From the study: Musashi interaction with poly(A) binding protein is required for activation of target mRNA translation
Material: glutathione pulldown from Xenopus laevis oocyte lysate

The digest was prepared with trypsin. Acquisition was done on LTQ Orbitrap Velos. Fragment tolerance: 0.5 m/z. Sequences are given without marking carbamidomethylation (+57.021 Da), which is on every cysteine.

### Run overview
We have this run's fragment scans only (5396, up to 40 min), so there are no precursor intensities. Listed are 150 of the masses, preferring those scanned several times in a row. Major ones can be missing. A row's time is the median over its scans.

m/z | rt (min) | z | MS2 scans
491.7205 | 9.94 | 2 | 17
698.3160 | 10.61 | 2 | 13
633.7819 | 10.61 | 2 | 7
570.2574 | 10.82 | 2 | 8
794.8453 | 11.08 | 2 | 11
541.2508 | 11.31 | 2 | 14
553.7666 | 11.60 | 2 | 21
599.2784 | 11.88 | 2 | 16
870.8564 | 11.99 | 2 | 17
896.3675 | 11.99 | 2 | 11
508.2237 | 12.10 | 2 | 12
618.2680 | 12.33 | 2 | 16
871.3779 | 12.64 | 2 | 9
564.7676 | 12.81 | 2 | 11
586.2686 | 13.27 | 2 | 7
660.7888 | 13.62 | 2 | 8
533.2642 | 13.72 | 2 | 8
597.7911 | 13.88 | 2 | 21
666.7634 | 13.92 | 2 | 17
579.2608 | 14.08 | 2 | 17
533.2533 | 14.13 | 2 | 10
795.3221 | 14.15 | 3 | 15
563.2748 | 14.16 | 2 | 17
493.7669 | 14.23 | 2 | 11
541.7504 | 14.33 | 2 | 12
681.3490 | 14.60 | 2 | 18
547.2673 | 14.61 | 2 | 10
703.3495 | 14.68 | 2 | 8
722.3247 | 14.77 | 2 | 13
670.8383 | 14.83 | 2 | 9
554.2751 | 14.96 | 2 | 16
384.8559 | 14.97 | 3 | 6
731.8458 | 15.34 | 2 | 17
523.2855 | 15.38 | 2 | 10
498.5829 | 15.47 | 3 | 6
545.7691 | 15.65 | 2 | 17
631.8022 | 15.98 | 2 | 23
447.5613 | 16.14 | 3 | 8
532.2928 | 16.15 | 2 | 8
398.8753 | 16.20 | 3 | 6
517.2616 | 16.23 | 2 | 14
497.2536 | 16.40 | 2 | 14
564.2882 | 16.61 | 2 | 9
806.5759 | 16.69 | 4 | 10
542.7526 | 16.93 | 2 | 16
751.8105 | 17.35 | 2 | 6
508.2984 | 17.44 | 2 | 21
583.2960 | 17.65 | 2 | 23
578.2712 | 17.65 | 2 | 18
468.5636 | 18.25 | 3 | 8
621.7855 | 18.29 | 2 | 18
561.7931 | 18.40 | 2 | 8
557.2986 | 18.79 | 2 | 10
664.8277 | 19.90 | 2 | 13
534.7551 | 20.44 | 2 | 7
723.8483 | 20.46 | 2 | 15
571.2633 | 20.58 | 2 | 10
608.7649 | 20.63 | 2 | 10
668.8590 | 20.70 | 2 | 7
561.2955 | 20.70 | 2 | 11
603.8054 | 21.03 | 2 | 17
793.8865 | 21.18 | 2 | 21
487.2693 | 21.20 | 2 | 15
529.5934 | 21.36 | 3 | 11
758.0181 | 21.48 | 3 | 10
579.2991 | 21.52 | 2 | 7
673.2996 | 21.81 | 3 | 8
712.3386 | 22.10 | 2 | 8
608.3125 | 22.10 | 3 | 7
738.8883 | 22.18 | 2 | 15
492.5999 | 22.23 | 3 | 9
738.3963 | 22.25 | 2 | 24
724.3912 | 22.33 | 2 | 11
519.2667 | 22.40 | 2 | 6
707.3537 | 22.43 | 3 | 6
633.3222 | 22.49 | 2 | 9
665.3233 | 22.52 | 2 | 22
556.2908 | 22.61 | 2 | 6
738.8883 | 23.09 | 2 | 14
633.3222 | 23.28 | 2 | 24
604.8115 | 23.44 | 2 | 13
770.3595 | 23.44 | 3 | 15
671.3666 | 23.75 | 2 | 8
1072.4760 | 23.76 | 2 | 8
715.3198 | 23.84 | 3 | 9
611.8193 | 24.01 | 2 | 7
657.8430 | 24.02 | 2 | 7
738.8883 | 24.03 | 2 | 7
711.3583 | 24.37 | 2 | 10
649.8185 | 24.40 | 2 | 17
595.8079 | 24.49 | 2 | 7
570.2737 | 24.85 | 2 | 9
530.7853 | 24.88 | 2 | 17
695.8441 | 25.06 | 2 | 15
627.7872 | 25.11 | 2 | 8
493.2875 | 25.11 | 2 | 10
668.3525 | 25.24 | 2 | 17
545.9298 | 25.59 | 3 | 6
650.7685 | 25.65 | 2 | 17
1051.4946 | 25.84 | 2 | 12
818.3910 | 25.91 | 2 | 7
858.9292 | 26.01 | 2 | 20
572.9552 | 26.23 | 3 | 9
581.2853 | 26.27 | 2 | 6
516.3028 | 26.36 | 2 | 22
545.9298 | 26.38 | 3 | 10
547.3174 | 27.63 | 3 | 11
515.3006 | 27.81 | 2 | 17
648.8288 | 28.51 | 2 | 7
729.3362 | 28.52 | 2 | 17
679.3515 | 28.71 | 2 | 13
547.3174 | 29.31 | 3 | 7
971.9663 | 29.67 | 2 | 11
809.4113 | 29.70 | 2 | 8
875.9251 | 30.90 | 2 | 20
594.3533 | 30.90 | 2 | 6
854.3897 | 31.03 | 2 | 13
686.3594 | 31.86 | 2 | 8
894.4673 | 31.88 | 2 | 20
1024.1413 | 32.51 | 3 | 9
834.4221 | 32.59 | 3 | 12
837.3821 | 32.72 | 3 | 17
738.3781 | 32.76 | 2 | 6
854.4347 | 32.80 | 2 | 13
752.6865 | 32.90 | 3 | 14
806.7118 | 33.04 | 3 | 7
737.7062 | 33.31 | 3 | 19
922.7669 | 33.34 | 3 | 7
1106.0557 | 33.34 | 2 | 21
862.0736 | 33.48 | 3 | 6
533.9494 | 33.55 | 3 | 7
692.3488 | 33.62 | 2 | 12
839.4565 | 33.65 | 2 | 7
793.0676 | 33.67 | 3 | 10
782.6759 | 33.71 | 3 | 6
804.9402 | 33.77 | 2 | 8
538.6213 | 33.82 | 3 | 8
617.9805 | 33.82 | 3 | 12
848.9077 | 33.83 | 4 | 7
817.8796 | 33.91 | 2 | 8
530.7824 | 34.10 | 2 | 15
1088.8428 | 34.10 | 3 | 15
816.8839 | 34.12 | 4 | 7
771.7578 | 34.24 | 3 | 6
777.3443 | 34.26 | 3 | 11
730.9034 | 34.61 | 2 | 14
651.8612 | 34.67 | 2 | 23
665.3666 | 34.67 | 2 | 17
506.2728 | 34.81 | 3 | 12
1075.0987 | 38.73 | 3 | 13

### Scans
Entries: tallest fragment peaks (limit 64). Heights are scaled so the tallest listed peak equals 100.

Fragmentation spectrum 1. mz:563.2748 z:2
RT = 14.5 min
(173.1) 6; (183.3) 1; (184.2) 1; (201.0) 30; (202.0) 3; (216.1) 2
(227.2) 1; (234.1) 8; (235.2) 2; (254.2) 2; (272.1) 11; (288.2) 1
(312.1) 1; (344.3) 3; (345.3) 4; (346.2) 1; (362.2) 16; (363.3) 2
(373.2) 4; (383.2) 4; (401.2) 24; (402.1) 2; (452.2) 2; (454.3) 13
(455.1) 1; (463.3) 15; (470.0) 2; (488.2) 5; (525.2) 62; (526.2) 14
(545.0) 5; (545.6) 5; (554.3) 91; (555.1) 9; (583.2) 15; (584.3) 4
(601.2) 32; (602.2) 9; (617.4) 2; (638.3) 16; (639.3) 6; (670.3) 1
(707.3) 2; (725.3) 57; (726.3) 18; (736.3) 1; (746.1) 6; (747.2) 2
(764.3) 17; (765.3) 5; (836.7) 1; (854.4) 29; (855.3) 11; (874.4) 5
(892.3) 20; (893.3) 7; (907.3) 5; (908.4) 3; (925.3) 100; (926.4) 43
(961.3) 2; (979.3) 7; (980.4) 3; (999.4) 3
Fragment ions: 234.1 (y2 +SK) | 362.2 (y3 +Q) | 525.2 (y4 +Y) | 638.3 (y5 +L) | 725.3 (y6 +S) | 854.4 (y7 +E) | 925.3 (y8 +A) | 463.3 (y8^2) | 201.0 (b2 +AE) | 272.1 (b3 +A) | 401.2 (b4 +E) | 488.2 (b5 +S) | 601.2 (b6 +L) | 764.3 (b7 +Y) | 892.3 (b8 +Q) | 979.3 (b9 +S) | 344.3 (y3-H2O) | 707.3 (y6-H2O) | 907.3 (y8-H2O) | 454.3 (y8-H2O^2) | 383.2 (b4-H2O) | 583.2 (b6-H2O) | 874.4 (b8-H2O) | 173.1 (a2) | 373.2 (a4) | 554.3 (p-H2O^2) | 402.1 (b4 iso1) | 526.2 (y4 iso1) | 584.3 (b6-H2O iso1) | 602.2 (b6 iso1) | 639.3 (y5 iso1) | 726.3 (y6 iso1) | 765.3 (b7 iso1) | 855.3 (y7 iso1) | 893.3 (b8 iso1) | 926.4 (y8 iso1) | 980.4 (b9 iso1)
Matches:
#1 AEAESLYQSK - confident

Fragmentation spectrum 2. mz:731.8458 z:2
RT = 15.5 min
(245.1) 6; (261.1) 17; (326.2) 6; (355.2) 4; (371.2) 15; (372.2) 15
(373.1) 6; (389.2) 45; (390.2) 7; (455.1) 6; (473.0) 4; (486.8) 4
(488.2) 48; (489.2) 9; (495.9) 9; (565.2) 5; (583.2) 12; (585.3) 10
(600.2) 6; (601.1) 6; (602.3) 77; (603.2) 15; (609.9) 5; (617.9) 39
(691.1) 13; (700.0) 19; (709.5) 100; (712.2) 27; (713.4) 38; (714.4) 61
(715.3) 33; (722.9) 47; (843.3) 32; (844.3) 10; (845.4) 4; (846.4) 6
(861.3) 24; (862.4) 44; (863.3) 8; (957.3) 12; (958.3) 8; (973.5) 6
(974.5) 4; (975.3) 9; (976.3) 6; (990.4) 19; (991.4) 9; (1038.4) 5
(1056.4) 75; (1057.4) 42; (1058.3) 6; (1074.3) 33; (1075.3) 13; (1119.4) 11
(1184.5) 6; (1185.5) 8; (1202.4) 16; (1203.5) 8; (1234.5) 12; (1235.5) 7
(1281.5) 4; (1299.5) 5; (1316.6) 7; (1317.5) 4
Fragment ions: 261.1 (y2 +NK) | 389.2 (y3 +Q) | 488.2 (y4 +V) | 602.3 (y5 +N) | 715.3 (y6 +L) | 862.4 (y7 +M[+15.9949]) | 990.4 (y8 +Q) | 495.9 (y8^2) | 1119.4 (y9 +E) | 1234.5 (y10 +D) | 617.9 (y10^2) | 473.0 (b4) | 601.1 (b5 +Q) | 861.3 (b7 +M[+15.9949]L) | 975.3 (b8 +N) | 1074.3 (b9 +V) | 1202.4 (b10 +Q) | 585.3 (y5-NH3) | 973.5 (y8-NH3) | 326.2 (b3-H2O) | 455.1 (b4-H2O) | 583.2 (b5-H2O) | 843.3 (b7-H2O) | 957.3 (b8-H2O) | 1056.4 (b9-H2O) | 1184.5 (b10-H2O) | 1185.5 (b10-NH3) | 1299.5 (b11-NH3) | 722.9 (p-H2O^2) | 390.2 (y3 iso1) | 489.2 (y4 iso1) | 603.2 (y5 iso1) | 844.3 (b7-H2O iso1) | 863.3 (y7 iso1) | 974.5 (y8-NH3 iso1) | 976.3 (b8 iso1) | 991.4 (y8 iso1) | 1057.4 (b9-H2O iso1) | 1075.3 (b9 iso1) | 1203.5 (b10 iso1) | 1235.5 (y10 iso1)
Matches:
#1 EVDEQM[+15.9949]LNVQNK - confident

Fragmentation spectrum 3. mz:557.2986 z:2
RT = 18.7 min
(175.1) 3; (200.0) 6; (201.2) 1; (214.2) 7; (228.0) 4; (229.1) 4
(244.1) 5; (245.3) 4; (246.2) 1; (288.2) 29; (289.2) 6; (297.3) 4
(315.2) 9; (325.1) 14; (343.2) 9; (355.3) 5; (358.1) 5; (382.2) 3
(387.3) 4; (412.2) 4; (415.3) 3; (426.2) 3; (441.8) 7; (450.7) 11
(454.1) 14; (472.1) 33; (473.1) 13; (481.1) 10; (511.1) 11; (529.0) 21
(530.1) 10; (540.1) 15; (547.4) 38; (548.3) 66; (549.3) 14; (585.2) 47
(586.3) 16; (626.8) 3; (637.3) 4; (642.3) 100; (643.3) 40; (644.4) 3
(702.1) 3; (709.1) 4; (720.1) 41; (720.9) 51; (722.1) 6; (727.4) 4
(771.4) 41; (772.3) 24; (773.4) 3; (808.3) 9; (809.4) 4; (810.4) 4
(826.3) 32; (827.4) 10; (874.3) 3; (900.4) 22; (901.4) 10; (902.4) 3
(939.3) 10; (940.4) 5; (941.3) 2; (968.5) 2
Fragment ions: 288.2 (y2 +IR) | 472.1 (y4 +PS) | 585.2 (y5 +I) | 810.4 (y7 +QP) | 529.0 (b5) | 642.3 (b6 +I) | 826.3 (b8 +PS) | 939.3 (b9 +I) | 358.1 (y3-NH3) | 454.1 (y4-H2O) | 511.1 (b5-H2O) | 808.3 (b8-H2O) | 548.3 (p-H2O^2) | 473.1 (y4 iso1) | 530.1 (b5 iso1) | 586.3 (y5 iso1) | 643.3 (b6 iso1) | 827.4 (b8 iso1) | 940.4 (b9 iso1)
Matches:
#1 DSTQPIPSIR - fairly confident

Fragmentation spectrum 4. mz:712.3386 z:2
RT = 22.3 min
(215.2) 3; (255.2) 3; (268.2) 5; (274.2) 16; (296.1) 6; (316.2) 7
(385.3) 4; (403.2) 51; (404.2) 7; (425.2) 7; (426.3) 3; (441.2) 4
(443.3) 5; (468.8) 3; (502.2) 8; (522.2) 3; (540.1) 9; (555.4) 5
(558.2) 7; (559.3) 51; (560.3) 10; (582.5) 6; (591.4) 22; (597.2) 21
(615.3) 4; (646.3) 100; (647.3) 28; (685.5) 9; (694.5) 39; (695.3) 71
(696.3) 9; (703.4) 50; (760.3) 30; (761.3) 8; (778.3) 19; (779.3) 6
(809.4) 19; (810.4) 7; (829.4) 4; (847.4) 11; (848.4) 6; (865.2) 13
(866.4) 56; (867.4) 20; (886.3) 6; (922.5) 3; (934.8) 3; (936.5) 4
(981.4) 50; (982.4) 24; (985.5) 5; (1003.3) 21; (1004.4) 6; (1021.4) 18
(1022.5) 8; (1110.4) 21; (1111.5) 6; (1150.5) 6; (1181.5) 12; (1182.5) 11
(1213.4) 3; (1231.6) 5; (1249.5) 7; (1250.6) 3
Fragment ions: 274.2 (y2 +VR) | 403.2 (y3 +E) | 502.2 (y4 +V) | 559.3 (y5 +G) | 646.3 (y6 +S) | 809.4 (y7 +Y) | 866.4 (y8 +G) | 981.4 (y9 +D) | 1110.4 (y10 +E) | 1181.5 (y11 +A) | 591.4 (y11^2) | 443.3 (b4) | 558.2 (b5 +D) | 615.3 (b6 +G) | 778.3 (b7 +Y) | 865.2 (b8 +S) | 1021.4 (b10 +GV) | 1150.5 (b11 +E) | 1249.5 (b12 +V) | 385.3 (y3-H2O) | 296.1 (b3-H2O) | 425.2 (b4-H2O) | 540.1 (b5-H2O) | 597.2 (b6-H2O) | 760.3 (b7-H2O) | 847.4 (b8-H2O) | 1003.3 (b10-H2O) | 1231.6 (b12-H2O) | 215.2 (a2) | 703.4 (p-H2O^2) | 404.2 (y3 iso1) | 560.3 (y5 iso1) | 647.3 (y6 iso1) | 761.3 (b7-H2O iso1) | 779.3 (b7 iso1) | 810.4 (y7 iso1) | 867.4 (y8 iso1) | 982.4 (y9 iso1) | 1004.4 (b10-H2O iso1) | 1022.5 (b10 iso1) | 1111.5 (y10 iso1) | 1182.5 (y11 iso1) | 1250.6 (b12 iso1)
Matches:
#1 ELAEDGYSGVEVR - confident

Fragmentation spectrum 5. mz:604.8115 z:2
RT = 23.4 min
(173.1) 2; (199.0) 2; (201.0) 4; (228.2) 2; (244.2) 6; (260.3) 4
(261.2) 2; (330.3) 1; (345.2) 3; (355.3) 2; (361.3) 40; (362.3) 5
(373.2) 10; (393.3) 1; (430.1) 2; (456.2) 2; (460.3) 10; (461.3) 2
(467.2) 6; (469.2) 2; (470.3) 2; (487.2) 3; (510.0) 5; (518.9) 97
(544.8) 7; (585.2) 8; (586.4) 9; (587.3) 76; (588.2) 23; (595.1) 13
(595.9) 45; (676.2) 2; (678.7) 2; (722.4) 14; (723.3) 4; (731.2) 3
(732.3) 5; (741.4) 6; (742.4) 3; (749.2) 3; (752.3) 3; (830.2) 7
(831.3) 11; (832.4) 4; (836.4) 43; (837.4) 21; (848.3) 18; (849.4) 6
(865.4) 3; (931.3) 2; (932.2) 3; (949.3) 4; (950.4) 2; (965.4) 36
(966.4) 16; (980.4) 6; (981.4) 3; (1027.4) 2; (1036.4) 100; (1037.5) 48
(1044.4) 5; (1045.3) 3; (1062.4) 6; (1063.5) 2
Fragment ions: 260.3 (y2 +LK) | 361.3 (y3 +T) | 460.3 (y4 +V) | 722.4 (y6 +DF) | 836.4 (y7 +N) | 965.4 (y8 +E) | 1036.4 (y9 +A) | 518.9 (y9^2) | 173.1 (b2 +TA) | 244.2 (b3 +A) | 373.2 (b4 +E) | 487.2 (b5 +N) | 749.2 (b7 +DF) | 848.3 (b8 +V) | 949.3 (b9 +T) | 1062.4 (b10 +L) | 355.3 (b4-H2O) | 469.2 (b5-H2O) | 585.2 (b6-NH3) | 731.2 (b7-H2O) | 732.3 (b7-NH3) | 830.2 (b8-H2O) | 831.3 (b8-NH3) | 931.3 (b9-H2O) | 932.2 (b9-NH3) | 1044.4 (b10-H2O) | 345.2 (a4) | 595.9 (p-H2O^2) | 362.3 (y3 iso1) | 461.3 (y4 iso1) | 723.3 (y6 iso1) | 832.4 (b8-NH3 iso1) | 837.4 (y7 iso1) | 849.4 (b8 iso1) | 950.4 (b9 iso1) | 966.4 (y8 iso1) | 1037.5 (y9 iso1) | 1063.5 (b10 iso1)
Matches:
#1 TAAENDFVTLK - confident

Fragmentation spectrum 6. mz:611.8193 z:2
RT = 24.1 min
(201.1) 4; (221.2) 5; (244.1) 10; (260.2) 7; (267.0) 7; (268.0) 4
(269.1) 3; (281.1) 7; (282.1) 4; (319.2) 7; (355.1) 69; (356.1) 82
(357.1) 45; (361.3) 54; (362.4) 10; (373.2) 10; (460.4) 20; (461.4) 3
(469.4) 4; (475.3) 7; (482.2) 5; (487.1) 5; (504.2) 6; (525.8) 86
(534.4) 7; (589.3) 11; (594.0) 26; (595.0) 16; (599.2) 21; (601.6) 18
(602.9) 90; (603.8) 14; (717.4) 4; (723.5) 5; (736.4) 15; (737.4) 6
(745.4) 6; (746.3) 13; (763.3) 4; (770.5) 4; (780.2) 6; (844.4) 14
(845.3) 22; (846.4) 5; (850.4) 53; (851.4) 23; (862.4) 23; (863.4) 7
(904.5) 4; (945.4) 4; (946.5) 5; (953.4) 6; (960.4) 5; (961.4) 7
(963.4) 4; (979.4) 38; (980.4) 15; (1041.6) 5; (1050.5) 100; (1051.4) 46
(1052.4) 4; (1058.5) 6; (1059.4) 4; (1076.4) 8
Fragment ions: 260.2 (y2 +LK) | 361.3 (y3 +T) | 460.4 (y4 +V) | 736.4 (y6 +EF) | 850.4 (y7 +N) | 979.4 (y8 +E) | 1050.5 (y9 +A) | 525.8 (y9^2) | 244.1 (b3 +TAA) | 373.2 (b4 +E) | 487.1 (b5 +N) | 763.3 (b7 +EF) | 862.4 (b8 +V) | 963.4 (b9 +T) | 1076.4 (b10 +L) | 589.3 (y5-H2O) | 961.4 (y8-H2O) | 355.1 (b4-H2O) | 599.2 (b6-NH3) | 745.4 (b7-H2O) | 746.3 (b7-NH3) | 844.4 (b8-H2O) | 845.3 (b8-NH3) | 945.4 (b9-H2O) | 1058.5 (b10-H2O) | 602.9 (p-H2O^2) | 362.4 (y3 iso1) | 461.4 (y4 iso1) | 737.4 (y6 iso1) | 846.4 (b8-NH3 iso1) | 851.4 (y7 iso1) | 863.4 (b8 iso1) | 980.4 (y8 iso1) | 1051.4 (y9 iso1)
Matches:
#1 TAAENEFVTLK - confident

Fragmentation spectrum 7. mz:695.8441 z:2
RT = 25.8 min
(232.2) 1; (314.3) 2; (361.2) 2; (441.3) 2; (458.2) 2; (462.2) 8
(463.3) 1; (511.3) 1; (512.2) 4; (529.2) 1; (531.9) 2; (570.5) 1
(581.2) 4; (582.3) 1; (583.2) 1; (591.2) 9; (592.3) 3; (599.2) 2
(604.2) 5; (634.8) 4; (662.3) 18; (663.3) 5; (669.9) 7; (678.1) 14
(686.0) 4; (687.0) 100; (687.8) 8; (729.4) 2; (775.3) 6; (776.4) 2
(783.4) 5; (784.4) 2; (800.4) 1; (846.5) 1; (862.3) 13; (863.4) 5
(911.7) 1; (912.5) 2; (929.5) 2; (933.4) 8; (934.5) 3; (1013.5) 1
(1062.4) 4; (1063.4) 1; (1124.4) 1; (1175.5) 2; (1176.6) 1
Fragment ions: 361.2 (y3 +EGR) | 462.2 (y4 +T) | 591.2 (y5 +E) | 662.3 (y6 +A) | 775.3 (y7 +L) | 862.3 (y8 +S) | 933.4 (y9 +A) | 1062.4 (y10 +E) | 800.4 (b8) | 441.3 (b4-NH3) | 512.2 (b5-NH3) | 783.4 (b8-NH3) | 912.5 (b9-NH3) | 687.0 (p-H2O^2) | 463.3 (y4 iso1) | 592.3 (y5 iso1) | 663.3 (y6 iso1) | 776.4 (y7 iso1) | 784.4 (b8-NH3 iso1) | 863.4 (y8 iso1) | 934.5 (y9 iso1) | 1063.4 (y10 iso1)
Matches:
#1 QSLEASLAETEGR - confident

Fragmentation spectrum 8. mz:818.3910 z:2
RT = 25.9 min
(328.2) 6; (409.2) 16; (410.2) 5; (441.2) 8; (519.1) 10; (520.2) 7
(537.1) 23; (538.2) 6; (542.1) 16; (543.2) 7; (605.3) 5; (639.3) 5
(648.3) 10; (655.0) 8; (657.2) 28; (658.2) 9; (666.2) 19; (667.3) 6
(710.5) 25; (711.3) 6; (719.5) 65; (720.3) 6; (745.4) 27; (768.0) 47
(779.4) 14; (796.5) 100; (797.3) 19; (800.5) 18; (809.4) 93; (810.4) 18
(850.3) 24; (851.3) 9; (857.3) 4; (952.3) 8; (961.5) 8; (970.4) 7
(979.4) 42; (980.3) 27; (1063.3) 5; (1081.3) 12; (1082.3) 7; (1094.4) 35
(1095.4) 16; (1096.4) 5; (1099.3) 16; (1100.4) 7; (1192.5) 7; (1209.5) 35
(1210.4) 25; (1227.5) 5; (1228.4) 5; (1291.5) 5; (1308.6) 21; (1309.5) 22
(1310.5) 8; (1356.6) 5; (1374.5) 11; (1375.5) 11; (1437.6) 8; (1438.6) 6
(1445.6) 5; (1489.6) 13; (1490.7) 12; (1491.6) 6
Fragment ions: 537.1 (y4) | 666.2 (y5 +E) | 779.4 (y6 +L) | 850.3 (y7 +A) | 979.4 (y8 +E) | 1094.4 (y9 +D) | 1209.5 (y10 +D) | 1308.6 (y11 +V) | 1437.6 (y12 +E) | 719.5 (y12^2) | 768.0 (y13^2 +P) | 328.2 (b3 +TPE) | 542.1 (b5 +VD) | 657.2 (b6 +D) | 857.3 (b8 +EA) | 970.4 (b9 +L) | 1099.3 (b10 +E) | 1227.5 (b11 +K) | 1374.5 (b12 +F) | 1489.6 (b13 +D) | 745.4 (b13^2) | 519.1 (y4-H2O) | 648.3 (y5-H2O) | 961.5 (y8-H2O) | 1192.5 (y10-NH3) | 1291.5 (y11-NH3) | 639.3 (b6-H2O) | 952.3 (b9-H2O) | 1081.3 (b10-H2O) | 1356.6 (b12-H2O) | 409.2 (y3 or b4-H2O) | 809.4 (p-H2O^2) | 538.2 (y4 iso1) | 543.2 (b5 iso1) | 658.2 (b6 iso1) | 667.3 (y5 iso1) | 851.3 (y7 iso1) | 980.3 (y8 iso1) | 1082.3 (b10-H2O iso1) | 1095.4 (y9 iso1) | 1100.4 (b10 iso1) | 1309.5 (y11 iso1) | 1375.5 (b12 iso1) | 1438.6 (y12 iso1) | 1490.7 (b13 iso1)
Matches:
#1 TPEVDDEALEKFDK - confident

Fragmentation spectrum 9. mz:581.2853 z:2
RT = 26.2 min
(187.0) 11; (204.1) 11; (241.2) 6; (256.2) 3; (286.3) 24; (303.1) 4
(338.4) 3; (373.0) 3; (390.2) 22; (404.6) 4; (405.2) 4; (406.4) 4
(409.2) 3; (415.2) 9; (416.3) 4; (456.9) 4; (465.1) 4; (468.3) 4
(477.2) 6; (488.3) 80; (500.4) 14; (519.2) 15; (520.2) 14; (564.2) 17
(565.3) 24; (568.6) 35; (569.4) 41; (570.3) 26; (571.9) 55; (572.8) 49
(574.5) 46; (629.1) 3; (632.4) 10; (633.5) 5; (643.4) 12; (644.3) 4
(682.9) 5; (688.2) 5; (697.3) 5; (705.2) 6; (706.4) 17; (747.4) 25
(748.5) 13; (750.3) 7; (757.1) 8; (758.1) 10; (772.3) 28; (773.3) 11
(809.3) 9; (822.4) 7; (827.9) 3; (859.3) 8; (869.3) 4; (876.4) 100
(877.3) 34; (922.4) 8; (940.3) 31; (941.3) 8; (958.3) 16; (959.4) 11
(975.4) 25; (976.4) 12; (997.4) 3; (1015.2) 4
Fragment ions: 204.1 (y2 +GK) | 303.1 (y3 +V) | 390.2 (y4 +S) | 519.2 (y5 +E) | 632.4 (y6 +L) | 747.4 (y7 +D) | 876.4 (y8 +E) | 975.4 (y9 +V) | 488.3 (y9^2) | 187.0 (b2 +DA) | 415.2 (b4 +VE) | 643.4 (b6 +DL) | 772.3 (b7 +E) | 859.3 (b8 +S) | 958.3 (b9 +V) | 940.3 (b9-H2O) | 997.4 (b10-H2O) | 571.9 (p-H2O^2) | 416.3 (b4 iso1) | 633.5 (y6 iso1) | 644.3 (b6 iso1) | 748.5 (y7 iso1) | 773.3 (b7 iso1) | 877.3 (y8 iso1) | 941.3 (b9-H2O iso1) | 959.4 (b9 iso1) | 976.4 (y9 iso1)
Matches:
#1 DAVEDLESVGK - confident

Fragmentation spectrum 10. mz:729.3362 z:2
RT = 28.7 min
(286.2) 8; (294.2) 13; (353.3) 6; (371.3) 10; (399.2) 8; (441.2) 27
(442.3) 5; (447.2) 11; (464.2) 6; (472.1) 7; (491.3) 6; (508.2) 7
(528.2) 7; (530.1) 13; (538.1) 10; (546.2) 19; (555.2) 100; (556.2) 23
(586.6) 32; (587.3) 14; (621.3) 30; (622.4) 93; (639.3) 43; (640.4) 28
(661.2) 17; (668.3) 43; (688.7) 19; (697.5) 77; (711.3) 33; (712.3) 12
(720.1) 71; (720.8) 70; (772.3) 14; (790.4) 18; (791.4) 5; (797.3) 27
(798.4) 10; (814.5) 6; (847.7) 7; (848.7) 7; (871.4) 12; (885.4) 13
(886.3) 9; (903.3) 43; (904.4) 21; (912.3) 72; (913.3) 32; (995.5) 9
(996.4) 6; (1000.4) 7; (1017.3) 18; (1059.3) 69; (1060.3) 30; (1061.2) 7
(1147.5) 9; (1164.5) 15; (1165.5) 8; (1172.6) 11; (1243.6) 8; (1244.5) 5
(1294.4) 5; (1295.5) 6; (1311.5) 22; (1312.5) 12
Fragment ions: 294.2 (y2 +M[+15.9949]K) | 441.2 (y3 +F) | 555.2 (y4 +N) | 668.3 (y5 +I) | 797.3 (y6 +E) | 912.3 (y7 +D) | 1059.3 (y8 +M[+15.9949]) | 530.1 (y8^2) | 1172.6 (y9 +L) | 586.6 (y9^2) | 1243.6 (y10 +A) | 622.4 (y10^2) | 286.2 (b3 +VDA) | 546.2 (b5 +LM[+15.9949]) | 661.2 (b6 +D) | 790.4 (b7 +E) | 903.3 (b8 +I) | 1017.3 (b9 +N) | 1164.5 (b10 +F) | 1311.5 (b11 +M[+15.9949]) | 538.1 (y4-NH3) | 528.2 (b5-H2O) | 772.3 (b7-H2O) | 885.4 (b8-H2O) | 1000.4 (b9-NH3) | 1147.5 (b10-NH3) | 1294.4 (b11-NH3) | 720.1 (p-H2O^2) | 442.3 (y3 iso1) | 556.2 (y4 iso1) | 791.4 (b7 iso1) | 798.4 (y6 iso1) | 886.3 (b8-H2O iso1) | 904.4 (b8 iso1) | 913.3 (y7 iso1) | 1060.3 (y8 iso1) | 1165.5 (b10 iso1) | 1244.5 (y10 iso1) | 1312.5 (b11 iso1)
Matches:
#1 VDALM[+15.9949]DEINFM[+15.9949]K - confident

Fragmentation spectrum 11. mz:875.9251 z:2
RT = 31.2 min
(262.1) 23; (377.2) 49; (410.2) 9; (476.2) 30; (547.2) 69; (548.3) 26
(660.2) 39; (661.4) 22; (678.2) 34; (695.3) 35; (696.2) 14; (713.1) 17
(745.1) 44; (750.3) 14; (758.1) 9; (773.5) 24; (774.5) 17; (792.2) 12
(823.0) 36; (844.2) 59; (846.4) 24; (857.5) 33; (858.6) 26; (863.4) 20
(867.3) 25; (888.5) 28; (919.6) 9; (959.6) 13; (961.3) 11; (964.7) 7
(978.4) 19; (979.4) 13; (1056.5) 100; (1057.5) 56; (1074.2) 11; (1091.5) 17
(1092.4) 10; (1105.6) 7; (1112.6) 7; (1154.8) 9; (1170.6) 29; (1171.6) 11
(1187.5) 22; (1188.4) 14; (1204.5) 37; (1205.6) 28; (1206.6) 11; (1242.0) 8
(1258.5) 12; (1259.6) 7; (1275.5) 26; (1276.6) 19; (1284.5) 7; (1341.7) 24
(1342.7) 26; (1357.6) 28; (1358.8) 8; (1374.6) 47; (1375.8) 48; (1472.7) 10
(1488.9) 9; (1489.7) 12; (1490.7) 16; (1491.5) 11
Fragment ions: 262.1 (y2 +SR) | 377.2 (y3 +D) | 476.2 (y4 +V) | 547.2 (y5 +A) | 660.2 (y6 +L) | 773.5 (y7 +L) | 888.5 (y8 +D) | 959.6 (y9 +A) | 1056.5 (y10 +P) | 1170.6 (y11 +N) | 1284.5 (y12 +N) | 1341.7 (y13 +G) | 745.1 (y14^2 +M[+15.9949]) | 410.2 (b3 +YVM[+15.9949]) | 695.3 (b6 +GNN) | 792.2 (b7 +P) | 863.4 (b8 +A) | 978.4 (b9 +D) | 1091.5 (b10 +L) | 1204.5 (b11 +L) | 1275.5 (b12 +A) | 1374.6 (b13 +V) | 1489.7 (b14 +D) | 678.2 (b6-NH3) | 846.4 (b8-NH3) | 961.3 (b9-NH3) | 1187.5 (b11-NH3) | 1258.5 (b12-NH3) | 1357.6 (b13-NH3) | 548.3 (y5 iso1) | 661.4 (y6 iso1) | 696.2 (b6 iso1) | 979.4 (b9 iso1) | 1057.5 (y10 iso1) | 1092.4 (b10 iso1) | 1171.6 (y11 iso1) | 1188.4 (b11-NH3 iso1) | 1205.6 (b11 iso1) | 1259.6 (b12-NH3 iso1) | 1276.6 (b12 iso1) | 1358.8 (b13-NH3 iso1) | 1375.8 (b13 iso1)
Matches:
#1 YVM[+15.9949]GNNPADLLAVDSR - confident

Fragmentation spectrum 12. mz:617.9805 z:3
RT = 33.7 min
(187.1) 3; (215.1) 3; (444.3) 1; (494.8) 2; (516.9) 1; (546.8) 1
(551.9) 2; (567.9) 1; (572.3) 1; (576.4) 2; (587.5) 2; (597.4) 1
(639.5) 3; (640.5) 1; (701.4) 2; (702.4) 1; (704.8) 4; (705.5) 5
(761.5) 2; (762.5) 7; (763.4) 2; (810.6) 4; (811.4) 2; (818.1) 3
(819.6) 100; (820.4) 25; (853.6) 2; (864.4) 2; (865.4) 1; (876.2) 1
Fragment ions: 572.3 (y5) | 701.4 (y6 +E) | 864.4 (y7 +Y) | 639.5 (y10^2 +RQE) | 762.5 (y12^2 +DM) | 819.6 (y13^2 +N) | 215.1 (b2 +TL) | 576.4 (b9^2) | 818.1 (b13^2) | 853.6 (b14^2 +A) | 187.1 (a2) | 702.4 (y6 iso1) | 865.4 (y7 iso1)
Matches:
#1 TLNDMRQEYEQLIAK - confident

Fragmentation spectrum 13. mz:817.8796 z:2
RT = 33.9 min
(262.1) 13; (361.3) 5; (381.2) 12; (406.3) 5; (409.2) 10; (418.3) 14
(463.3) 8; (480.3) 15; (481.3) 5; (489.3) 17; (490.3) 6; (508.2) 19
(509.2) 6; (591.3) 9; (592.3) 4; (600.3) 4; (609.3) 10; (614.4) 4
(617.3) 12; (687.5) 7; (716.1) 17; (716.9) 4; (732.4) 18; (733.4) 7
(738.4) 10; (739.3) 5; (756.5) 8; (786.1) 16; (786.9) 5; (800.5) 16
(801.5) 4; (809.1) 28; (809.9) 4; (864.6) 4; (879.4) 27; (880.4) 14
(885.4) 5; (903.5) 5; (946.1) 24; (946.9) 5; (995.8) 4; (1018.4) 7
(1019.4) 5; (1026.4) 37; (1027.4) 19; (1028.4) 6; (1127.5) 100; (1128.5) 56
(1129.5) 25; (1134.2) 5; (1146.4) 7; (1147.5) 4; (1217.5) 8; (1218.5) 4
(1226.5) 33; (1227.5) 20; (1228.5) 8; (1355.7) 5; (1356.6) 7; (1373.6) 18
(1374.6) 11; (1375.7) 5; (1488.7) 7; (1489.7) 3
Fragment ions: 361.3 (y3 +VDK) | 418.3 (y4 +G) | 489.3 (y5 +A) | 617.3 (y6 +Q) | 732.4 (y7 +D) | 879.4 (y8 +M[+15.9949]) | 1026.4 (y9 +F) | 1127.5 (y10 +T) | 1226.5 (y11 +V) | 687.5 (y12^2 +F) | 716.1 (y13^2 +G) | 409.2 (b4) | 508.2 (b5 +V) | 609.3 (b6 +T) | 903.5 (b8 +FM[+15.9949]) | 1018.4 (b9 +D) | 1146.4 (b10 +Q) | 1217.5 (b11 +A) | 1488.7 (b14 +GVD) | 600.3 (y6-NH3) | 591.3 (b6-H2O) | 738.4 (b7-H2O) | 885.4 (b8-H2O) | 381.2 (a4) | 480.3 (a5) | 262.1 (y2 or b3) | 1373.6 (y12 or b13) | 809.1 (p-H2O^2) | 509.2 (b5 iso1) | 592.3 (b6-H2O iso1) | 733.4 (y7 iso1) | 739.3 (b7-H2O iso1) | 880.4 (y8 iso1) | 1019.4 (b9 iso1) | 1027.4 (y9 iso1) | 1128.5 (y10 iso1) | 1147.5 (b10 iso1) | 1218.5 (b11 iso1) | 1227.5 (y11 iso1) | 1489.7 (b14 iso1)
Matches:
#1 GFGFVTFM[+15.9949]DQAGVDK - confident

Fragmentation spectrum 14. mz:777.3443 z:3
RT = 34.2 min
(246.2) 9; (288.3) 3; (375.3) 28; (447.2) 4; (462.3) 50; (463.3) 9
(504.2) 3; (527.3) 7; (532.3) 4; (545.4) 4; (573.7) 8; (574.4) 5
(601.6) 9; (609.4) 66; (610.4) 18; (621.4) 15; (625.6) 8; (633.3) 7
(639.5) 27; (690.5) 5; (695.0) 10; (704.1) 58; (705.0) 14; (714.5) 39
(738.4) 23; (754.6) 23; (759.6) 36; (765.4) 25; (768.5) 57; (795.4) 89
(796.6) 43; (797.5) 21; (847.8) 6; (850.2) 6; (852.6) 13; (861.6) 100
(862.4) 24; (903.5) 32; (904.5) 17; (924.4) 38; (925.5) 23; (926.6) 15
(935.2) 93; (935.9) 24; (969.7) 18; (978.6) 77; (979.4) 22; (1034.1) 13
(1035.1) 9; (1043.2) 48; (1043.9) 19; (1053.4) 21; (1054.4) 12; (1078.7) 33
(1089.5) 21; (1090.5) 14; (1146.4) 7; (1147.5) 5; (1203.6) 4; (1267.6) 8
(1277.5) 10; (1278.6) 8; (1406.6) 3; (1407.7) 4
Fragment ions: 246.2 (y2 +AR) | 375.3 (y3 +E) | 462.3 (y4 +S) | 609.4 (y5 +F) | 738.4 (y6 +E) | 795.4 (y7 +G) | 924.4 (y8 +E) | 1053.4 (y9 +E) | 527.3 (y9^2) | 621.4 (y11^2 +GM) | 714.5 (y13^2 +GE) | 903.5 (b7) | 1089.5 (b9 +GE) | 545.4 (b9^2) | 1146.4 (b10 +G) | 573.7 (b10^2) | 1277.5 (b11 +M) | 639.5 (b11^2) | 1406.6 (b12 +E) | 704.1 (b12^2) | 768.5 (b13^2 +E) | 861.6 (b15^2 +GE) | 935.2 (b16^2 +F) | 978.6 (b17^2 +S) | 1043.2 (b18^2 +E) | 1078.7 (b19^2 +A) | 695.0 (b12-H2O^2) | 759.6 (b13-H2O^2) | 852.6 (b15-H2O^2) | 969.7 (b17-H2O^2) | 1034.1 (b18-H2O^2) | 463.3 (y4 iso1) | 610.4 (y5 iso1) | 796.6 (y7 iso1) | 904.5 (b7 iso1) | 925.5 (y8 iso1) | 1054.4 (y9 iso1) | 1090.5 (b9 iso1) | 1147.5 (b10 iso1) | 1278.6 (b11 iso1) | 1407.7 (b12 iso1)
Matches:
#1 AFVHWYVGEGMEEGEFSEAR - confident

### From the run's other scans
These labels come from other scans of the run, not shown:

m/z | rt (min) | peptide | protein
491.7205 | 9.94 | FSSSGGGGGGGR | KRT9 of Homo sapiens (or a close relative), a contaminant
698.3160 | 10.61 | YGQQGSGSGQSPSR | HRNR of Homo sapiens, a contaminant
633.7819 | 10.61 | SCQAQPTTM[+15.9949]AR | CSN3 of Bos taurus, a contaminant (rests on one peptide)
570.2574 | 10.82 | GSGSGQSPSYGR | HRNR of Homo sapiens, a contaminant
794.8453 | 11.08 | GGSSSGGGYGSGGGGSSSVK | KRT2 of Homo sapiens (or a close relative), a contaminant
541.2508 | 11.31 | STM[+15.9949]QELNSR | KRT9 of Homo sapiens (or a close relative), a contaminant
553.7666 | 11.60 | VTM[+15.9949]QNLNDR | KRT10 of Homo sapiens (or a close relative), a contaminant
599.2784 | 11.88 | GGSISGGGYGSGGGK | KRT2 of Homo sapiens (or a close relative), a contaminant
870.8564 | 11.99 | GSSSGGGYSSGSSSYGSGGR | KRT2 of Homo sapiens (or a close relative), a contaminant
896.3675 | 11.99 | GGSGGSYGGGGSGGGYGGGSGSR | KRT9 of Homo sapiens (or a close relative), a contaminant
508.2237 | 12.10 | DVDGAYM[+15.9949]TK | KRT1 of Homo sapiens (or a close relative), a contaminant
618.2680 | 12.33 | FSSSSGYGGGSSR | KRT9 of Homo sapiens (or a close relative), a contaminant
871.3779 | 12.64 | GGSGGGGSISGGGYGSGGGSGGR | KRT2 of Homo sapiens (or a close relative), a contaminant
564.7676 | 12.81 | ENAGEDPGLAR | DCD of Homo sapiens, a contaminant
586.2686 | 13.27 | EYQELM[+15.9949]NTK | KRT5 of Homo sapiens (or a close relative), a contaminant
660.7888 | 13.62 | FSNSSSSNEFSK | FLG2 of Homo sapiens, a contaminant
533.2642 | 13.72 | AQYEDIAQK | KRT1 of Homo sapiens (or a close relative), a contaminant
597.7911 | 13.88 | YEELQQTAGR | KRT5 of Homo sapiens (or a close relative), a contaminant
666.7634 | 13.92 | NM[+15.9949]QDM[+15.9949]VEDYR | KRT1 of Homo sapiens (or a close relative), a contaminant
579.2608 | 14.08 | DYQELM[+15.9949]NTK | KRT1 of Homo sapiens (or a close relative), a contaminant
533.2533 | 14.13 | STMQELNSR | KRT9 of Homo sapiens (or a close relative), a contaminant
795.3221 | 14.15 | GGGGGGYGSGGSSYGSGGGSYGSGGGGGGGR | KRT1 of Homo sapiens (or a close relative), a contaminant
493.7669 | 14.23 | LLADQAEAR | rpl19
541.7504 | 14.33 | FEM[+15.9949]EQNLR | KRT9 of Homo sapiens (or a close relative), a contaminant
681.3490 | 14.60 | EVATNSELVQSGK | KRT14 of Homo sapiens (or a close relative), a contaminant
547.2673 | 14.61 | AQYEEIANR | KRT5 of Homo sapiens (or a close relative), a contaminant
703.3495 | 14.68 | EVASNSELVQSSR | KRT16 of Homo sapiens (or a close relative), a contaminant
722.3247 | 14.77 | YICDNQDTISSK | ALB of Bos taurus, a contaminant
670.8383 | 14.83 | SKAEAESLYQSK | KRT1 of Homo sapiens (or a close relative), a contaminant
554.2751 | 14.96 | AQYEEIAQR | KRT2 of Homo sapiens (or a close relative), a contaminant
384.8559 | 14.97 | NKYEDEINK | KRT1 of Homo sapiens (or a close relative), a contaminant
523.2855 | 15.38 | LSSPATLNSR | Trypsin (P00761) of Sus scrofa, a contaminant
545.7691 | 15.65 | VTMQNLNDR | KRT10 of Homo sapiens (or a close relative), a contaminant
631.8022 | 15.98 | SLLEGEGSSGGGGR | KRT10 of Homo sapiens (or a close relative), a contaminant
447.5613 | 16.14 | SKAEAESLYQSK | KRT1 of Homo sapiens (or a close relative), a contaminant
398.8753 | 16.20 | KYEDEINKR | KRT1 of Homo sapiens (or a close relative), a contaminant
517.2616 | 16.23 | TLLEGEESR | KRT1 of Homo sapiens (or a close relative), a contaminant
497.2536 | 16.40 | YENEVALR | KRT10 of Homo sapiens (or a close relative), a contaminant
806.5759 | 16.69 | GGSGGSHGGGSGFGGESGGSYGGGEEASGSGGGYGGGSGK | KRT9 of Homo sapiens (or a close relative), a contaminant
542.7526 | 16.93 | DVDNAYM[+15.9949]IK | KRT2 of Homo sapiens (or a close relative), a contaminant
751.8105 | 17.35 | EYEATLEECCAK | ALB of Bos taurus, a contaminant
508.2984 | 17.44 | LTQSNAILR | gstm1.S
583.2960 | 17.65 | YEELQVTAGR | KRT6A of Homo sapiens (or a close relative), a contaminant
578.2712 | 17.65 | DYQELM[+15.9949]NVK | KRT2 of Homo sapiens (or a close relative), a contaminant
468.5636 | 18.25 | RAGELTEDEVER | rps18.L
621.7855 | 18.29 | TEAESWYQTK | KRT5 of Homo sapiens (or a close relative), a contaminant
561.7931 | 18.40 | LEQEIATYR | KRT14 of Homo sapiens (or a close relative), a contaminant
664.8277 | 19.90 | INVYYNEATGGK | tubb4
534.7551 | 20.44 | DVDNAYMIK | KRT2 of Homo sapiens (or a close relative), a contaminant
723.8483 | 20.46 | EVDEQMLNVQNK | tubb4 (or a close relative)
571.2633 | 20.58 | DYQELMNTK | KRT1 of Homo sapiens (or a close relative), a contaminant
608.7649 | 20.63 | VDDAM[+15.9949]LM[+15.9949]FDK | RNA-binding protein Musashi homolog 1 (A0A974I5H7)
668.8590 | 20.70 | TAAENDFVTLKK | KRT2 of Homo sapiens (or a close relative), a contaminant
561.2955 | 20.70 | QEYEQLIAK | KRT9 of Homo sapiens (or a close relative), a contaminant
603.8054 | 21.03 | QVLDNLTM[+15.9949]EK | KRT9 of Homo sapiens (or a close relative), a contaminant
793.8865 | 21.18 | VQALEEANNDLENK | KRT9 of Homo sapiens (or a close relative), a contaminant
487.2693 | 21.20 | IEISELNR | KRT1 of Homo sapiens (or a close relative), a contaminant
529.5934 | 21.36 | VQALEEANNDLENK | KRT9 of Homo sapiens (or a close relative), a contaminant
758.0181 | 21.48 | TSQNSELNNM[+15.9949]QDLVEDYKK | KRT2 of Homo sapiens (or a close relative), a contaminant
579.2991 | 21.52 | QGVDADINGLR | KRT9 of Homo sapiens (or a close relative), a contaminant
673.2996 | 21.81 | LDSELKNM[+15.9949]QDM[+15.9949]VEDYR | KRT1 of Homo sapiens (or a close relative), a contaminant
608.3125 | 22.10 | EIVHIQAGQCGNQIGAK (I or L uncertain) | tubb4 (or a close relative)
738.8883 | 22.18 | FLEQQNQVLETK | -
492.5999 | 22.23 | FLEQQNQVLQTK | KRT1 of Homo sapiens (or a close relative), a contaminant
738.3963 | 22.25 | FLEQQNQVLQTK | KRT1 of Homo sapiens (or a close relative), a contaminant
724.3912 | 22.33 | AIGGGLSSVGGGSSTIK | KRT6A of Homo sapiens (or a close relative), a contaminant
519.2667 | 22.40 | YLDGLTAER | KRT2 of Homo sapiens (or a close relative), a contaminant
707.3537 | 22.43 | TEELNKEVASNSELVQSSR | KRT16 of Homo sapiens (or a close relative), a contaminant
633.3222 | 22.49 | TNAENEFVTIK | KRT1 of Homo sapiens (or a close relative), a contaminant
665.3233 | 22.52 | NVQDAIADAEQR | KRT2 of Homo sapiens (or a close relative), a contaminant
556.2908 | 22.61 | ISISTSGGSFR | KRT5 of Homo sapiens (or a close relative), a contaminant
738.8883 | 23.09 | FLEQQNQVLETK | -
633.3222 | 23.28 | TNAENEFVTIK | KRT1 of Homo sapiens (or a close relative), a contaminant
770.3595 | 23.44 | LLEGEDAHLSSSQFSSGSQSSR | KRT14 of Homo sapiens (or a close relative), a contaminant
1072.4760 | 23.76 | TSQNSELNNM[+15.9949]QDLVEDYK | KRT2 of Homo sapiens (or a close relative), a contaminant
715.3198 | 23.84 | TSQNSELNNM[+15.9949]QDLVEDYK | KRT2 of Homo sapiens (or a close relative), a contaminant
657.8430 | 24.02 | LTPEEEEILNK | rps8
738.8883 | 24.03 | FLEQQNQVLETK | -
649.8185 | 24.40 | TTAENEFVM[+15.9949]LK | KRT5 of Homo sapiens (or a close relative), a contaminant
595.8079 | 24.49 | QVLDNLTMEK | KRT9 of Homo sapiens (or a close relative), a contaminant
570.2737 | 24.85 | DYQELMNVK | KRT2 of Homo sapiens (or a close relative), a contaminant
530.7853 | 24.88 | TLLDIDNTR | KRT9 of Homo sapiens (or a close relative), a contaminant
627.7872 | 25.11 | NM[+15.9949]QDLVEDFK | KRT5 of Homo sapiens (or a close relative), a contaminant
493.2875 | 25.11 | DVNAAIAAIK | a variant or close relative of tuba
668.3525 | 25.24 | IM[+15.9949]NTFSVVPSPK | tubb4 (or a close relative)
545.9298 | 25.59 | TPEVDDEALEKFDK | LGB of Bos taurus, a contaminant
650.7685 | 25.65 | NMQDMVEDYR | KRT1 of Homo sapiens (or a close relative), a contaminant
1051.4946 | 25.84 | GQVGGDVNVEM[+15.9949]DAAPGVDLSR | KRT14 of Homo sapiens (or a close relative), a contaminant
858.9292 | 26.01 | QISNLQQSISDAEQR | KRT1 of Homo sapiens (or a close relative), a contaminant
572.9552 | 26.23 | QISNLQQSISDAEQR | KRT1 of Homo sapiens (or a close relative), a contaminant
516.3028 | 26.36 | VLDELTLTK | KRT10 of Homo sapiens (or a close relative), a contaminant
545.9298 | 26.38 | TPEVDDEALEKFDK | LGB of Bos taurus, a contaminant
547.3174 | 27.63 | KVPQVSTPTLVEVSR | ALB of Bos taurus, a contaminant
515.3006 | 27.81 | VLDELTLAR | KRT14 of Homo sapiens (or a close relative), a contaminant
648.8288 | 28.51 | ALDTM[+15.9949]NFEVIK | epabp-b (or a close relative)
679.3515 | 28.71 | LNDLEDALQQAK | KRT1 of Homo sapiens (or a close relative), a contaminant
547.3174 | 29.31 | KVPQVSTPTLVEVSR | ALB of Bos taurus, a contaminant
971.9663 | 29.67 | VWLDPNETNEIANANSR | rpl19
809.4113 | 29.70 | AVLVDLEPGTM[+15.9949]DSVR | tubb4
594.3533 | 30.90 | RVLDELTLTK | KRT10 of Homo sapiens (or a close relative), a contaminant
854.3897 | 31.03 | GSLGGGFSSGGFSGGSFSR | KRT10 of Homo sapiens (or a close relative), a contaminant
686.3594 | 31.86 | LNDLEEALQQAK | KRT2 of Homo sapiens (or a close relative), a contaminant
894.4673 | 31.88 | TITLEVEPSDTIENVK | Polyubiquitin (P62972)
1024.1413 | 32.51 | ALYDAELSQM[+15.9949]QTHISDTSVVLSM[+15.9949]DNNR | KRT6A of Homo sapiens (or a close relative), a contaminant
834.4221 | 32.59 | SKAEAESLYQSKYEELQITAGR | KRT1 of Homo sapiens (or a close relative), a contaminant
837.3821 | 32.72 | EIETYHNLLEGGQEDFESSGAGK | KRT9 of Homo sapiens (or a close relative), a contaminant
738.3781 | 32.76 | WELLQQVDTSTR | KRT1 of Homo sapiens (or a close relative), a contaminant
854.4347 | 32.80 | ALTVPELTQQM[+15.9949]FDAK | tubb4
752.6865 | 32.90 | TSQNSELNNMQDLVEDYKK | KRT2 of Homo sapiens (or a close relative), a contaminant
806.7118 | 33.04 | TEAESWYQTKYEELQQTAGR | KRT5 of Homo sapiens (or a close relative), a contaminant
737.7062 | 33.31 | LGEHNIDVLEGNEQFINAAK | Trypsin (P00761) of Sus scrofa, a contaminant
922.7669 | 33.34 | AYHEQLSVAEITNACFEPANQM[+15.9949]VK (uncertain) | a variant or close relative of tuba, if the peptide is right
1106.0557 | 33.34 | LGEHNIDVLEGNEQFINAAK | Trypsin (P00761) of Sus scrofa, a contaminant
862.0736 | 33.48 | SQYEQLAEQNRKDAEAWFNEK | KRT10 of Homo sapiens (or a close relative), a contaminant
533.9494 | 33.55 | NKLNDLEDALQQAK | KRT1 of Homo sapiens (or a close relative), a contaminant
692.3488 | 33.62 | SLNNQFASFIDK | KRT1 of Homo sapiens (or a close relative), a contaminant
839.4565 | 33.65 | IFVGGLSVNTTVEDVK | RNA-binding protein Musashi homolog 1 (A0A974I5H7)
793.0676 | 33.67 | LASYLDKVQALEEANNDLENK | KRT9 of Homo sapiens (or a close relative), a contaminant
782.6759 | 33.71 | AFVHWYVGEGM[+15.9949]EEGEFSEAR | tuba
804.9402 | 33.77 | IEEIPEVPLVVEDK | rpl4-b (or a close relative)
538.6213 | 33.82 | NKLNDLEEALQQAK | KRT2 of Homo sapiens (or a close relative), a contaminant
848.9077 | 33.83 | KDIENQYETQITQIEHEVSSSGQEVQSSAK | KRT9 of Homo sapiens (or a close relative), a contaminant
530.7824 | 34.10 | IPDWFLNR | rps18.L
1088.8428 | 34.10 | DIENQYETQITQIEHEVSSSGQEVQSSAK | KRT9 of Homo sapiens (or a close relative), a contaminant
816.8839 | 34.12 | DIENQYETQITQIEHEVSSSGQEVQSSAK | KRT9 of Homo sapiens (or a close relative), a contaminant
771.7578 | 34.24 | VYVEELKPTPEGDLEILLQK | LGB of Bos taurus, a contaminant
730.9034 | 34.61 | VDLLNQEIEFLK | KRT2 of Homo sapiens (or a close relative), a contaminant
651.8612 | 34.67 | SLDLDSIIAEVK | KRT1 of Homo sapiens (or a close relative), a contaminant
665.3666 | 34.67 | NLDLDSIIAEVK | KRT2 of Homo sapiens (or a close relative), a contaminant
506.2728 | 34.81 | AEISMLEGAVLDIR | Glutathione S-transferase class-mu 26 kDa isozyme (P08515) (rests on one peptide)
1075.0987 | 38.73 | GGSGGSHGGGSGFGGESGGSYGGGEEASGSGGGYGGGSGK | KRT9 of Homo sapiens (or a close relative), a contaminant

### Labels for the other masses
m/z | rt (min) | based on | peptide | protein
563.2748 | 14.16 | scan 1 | AEAESLYQSK | KRT1 of Homo sapiens (or a close relative), a contaminant
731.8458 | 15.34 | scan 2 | EVDEQM[+15.9949]LNVQNK | tubb4 (or a close relative)
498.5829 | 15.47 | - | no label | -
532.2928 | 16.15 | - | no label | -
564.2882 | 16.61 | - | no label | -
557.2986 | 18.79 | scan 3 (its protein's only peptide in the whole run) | DSTQPIPSIR | gprin3.S (rests on one peptide)
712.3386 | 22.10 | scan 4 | ELAEDGYSGVEVR | rps3-a (or a close relative)
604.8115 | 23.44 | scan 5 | TAAENDFVTLK | KRT2 of Homo sapiens (or a close relative), a contaminant
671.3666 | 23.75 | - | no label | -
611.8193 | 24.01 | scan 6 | TAAENEFVTLK | KRT6A of Homo sapiens (or a close relative), a contaminant
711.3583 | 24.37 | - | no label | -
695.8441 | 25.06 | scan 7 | QSLEASLAETEGR | KRT10 of Homo sapiens (or a close relative), a contaminant
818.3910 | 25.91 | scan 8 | TPEVDDEALEKFDK | LGB of Bos taurus, a contaminant
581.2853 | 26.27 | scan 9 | DAVEDLESVGK | DCD of Homo sapiens, a contaminant
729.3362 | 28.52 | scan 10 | VDALM[+15.9949]DEINFM[+15.9949]K | KRT5 of Homo sapiens (or a close relative), a contaminant
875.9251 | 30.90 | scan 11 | YVM[+15.9949]GNNPADLLAVDSR | DSG1 of Homo sapiens, a contaminant
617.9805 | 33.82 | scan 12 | TLNDMRQEYEQLIAK | KRT9 of Homo sapiens (or a close relative), a contaminant
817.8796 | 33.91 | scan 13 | GFGFVTFM[+15.9949]DQAGVDK | RNA-binding protein Musashi homolog 1 (A0A974I5H7)
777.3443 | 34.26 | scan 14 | AFVHWYVGEGMEEGEFSEAR | tuba

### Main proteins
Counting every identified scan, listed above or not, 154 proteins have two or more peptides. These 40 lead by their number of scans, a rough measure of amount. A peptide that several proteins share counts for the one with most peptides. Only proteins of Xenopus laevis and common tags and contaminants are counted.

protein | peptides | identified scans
Keratin, type II cytoskeletal 1 (KRT1, P04264, Homo sapiens), a common contaminant | 46 | 987
Keratin, type I cytoskeletal 10 (KRT10, P13645, Homo sapiens), a common contaminant | 31 | 552
Keratin, type II cytoskeletal 2 epidermal (KRT2, P35908, Homo sapiens), a common contaminant | 32 | 503
Keratin, type I cytoskeletal 9 (KRT9, P35527, Homo sapiens), a common contaminant | 31 | 436
Tubulin beta-4 chain (tubb4, P30883) | 18 | 247
Keratin, type I cytoskeletal 14 (KRT14, P02533, Homo sapiens), a common contaminant | 18 | 160
Keratin, type II cytoskeletal 5 (KRT5, P13647, Homo sapiens), a common contaminant | 16 | 146
Tubulin alpha chain (tuba, P08537) | 24 | 105
Keratin, type II cytoskeletal 6A (KRT6A, P02538, Homo sapiens), a common contaminant | 13 | 76
Small ribosomal subunit protein uS13 (rps18.L, Q6NTT2) | 7 | 76
Trypsin (P00761, Sus scrofa), a common contaminant | 3 | 73
Beta-lactoglobulin (LGB, P02754, Bos taurus), a common contaminant | 9 | 54
ATP-dependent RNA helicase ddx6 (ddx6, P54824) | 12 | 53
Alpha-enolase (eno1, P08734) | 11 | 51
Actin, cytoplasmic 2 (actg1, A2BDB0) (or a close relative) | 13 | 48
Albumin (ALB, P02769, Bos taurus), a common contaminant | 10 | 48
B box-binding protein (Q00436) (or a close relative) | 4 | 48
RNA-binding protein Musashi homolog 1 (XELAEV_18007554mg, A0A974I5H7) | 5 | 46
Keratin, type I cytoskeletal 16 (KRT16, P08779, Homo sapiens), a common contaminant | 9 | 42
Desmoglein-1 (DSG1, Q02413, Homo sapiens), a common contaminant | 8 | 37
Large ribosomal subunit protein eL19 (rpl19, Q7ZYS1) | 6 | 34
Polyubiquitin (P62972) | 2 | 34
Small ribosomal subunit protein uS3A (rps3-a, P02350) (or a close relative) | 10 | 33
Hornerin (HRNR, Q86YZ3, Homo sapiens), a common contaminant | 8 | 33
Protein LSM14 homolog B-B (lsm14b-b, Q498K9) | 7 | 31
Large ribosomal subunit protein uL4B (rpl4-b, P02385) | 7 | 28
Insulin-like growth factor 2 mRNA-binding protein 3-A (igf2bp3-a, O73932) (or a close relative) | 6 | 27
Glutathione S-transferase (gstm1.S, Q7SZ23) | 2 | 27
Small ribosomal subunit protein uS11 (rps14.L, A0A8J0UNT7) | 7 | 24
Dermcidin (DCD, P81605, Homo sapiens), a common contaminant | 3 | 22
Heat shock 70 kDa protein (hspa8.L, Q7ZTK6) | 9 | 19
Small ribosomal subunit protein eS4 (rps4, P49401) | 8 | 19
Small ribosomal subunit protein uS4 (rps9.S, Q6GNX6) | 8 | 18
Embryonic polyadenylate-binding protein B (epabp-b, Q6GR16) | 6 | 16
Small ribosomal subunit protein eS8 (rps8, Q7SYU0) | 5 | 16
Large ribosomal subunit protein uL14 (rpl23.S, Q6GNH1) | 4 | 16
carbonyl reductase (NADPH) (cbr1.L, A0A1L8HCF0) | 3 | 16
Small ribosomal subunit protein eS1A (rps3a-a, Q801S3) (or a close relative) | 10 | 15
Eukaryotic translation initiation factor 4E nuclear import factor 1 S homeolog isoform X1 (eif4enif1.S, A0A8J1LRY4) | 6 | 15
60S ribosomal protein L6 (rpl6.S, A0A8J0TXA4) | 3 | 14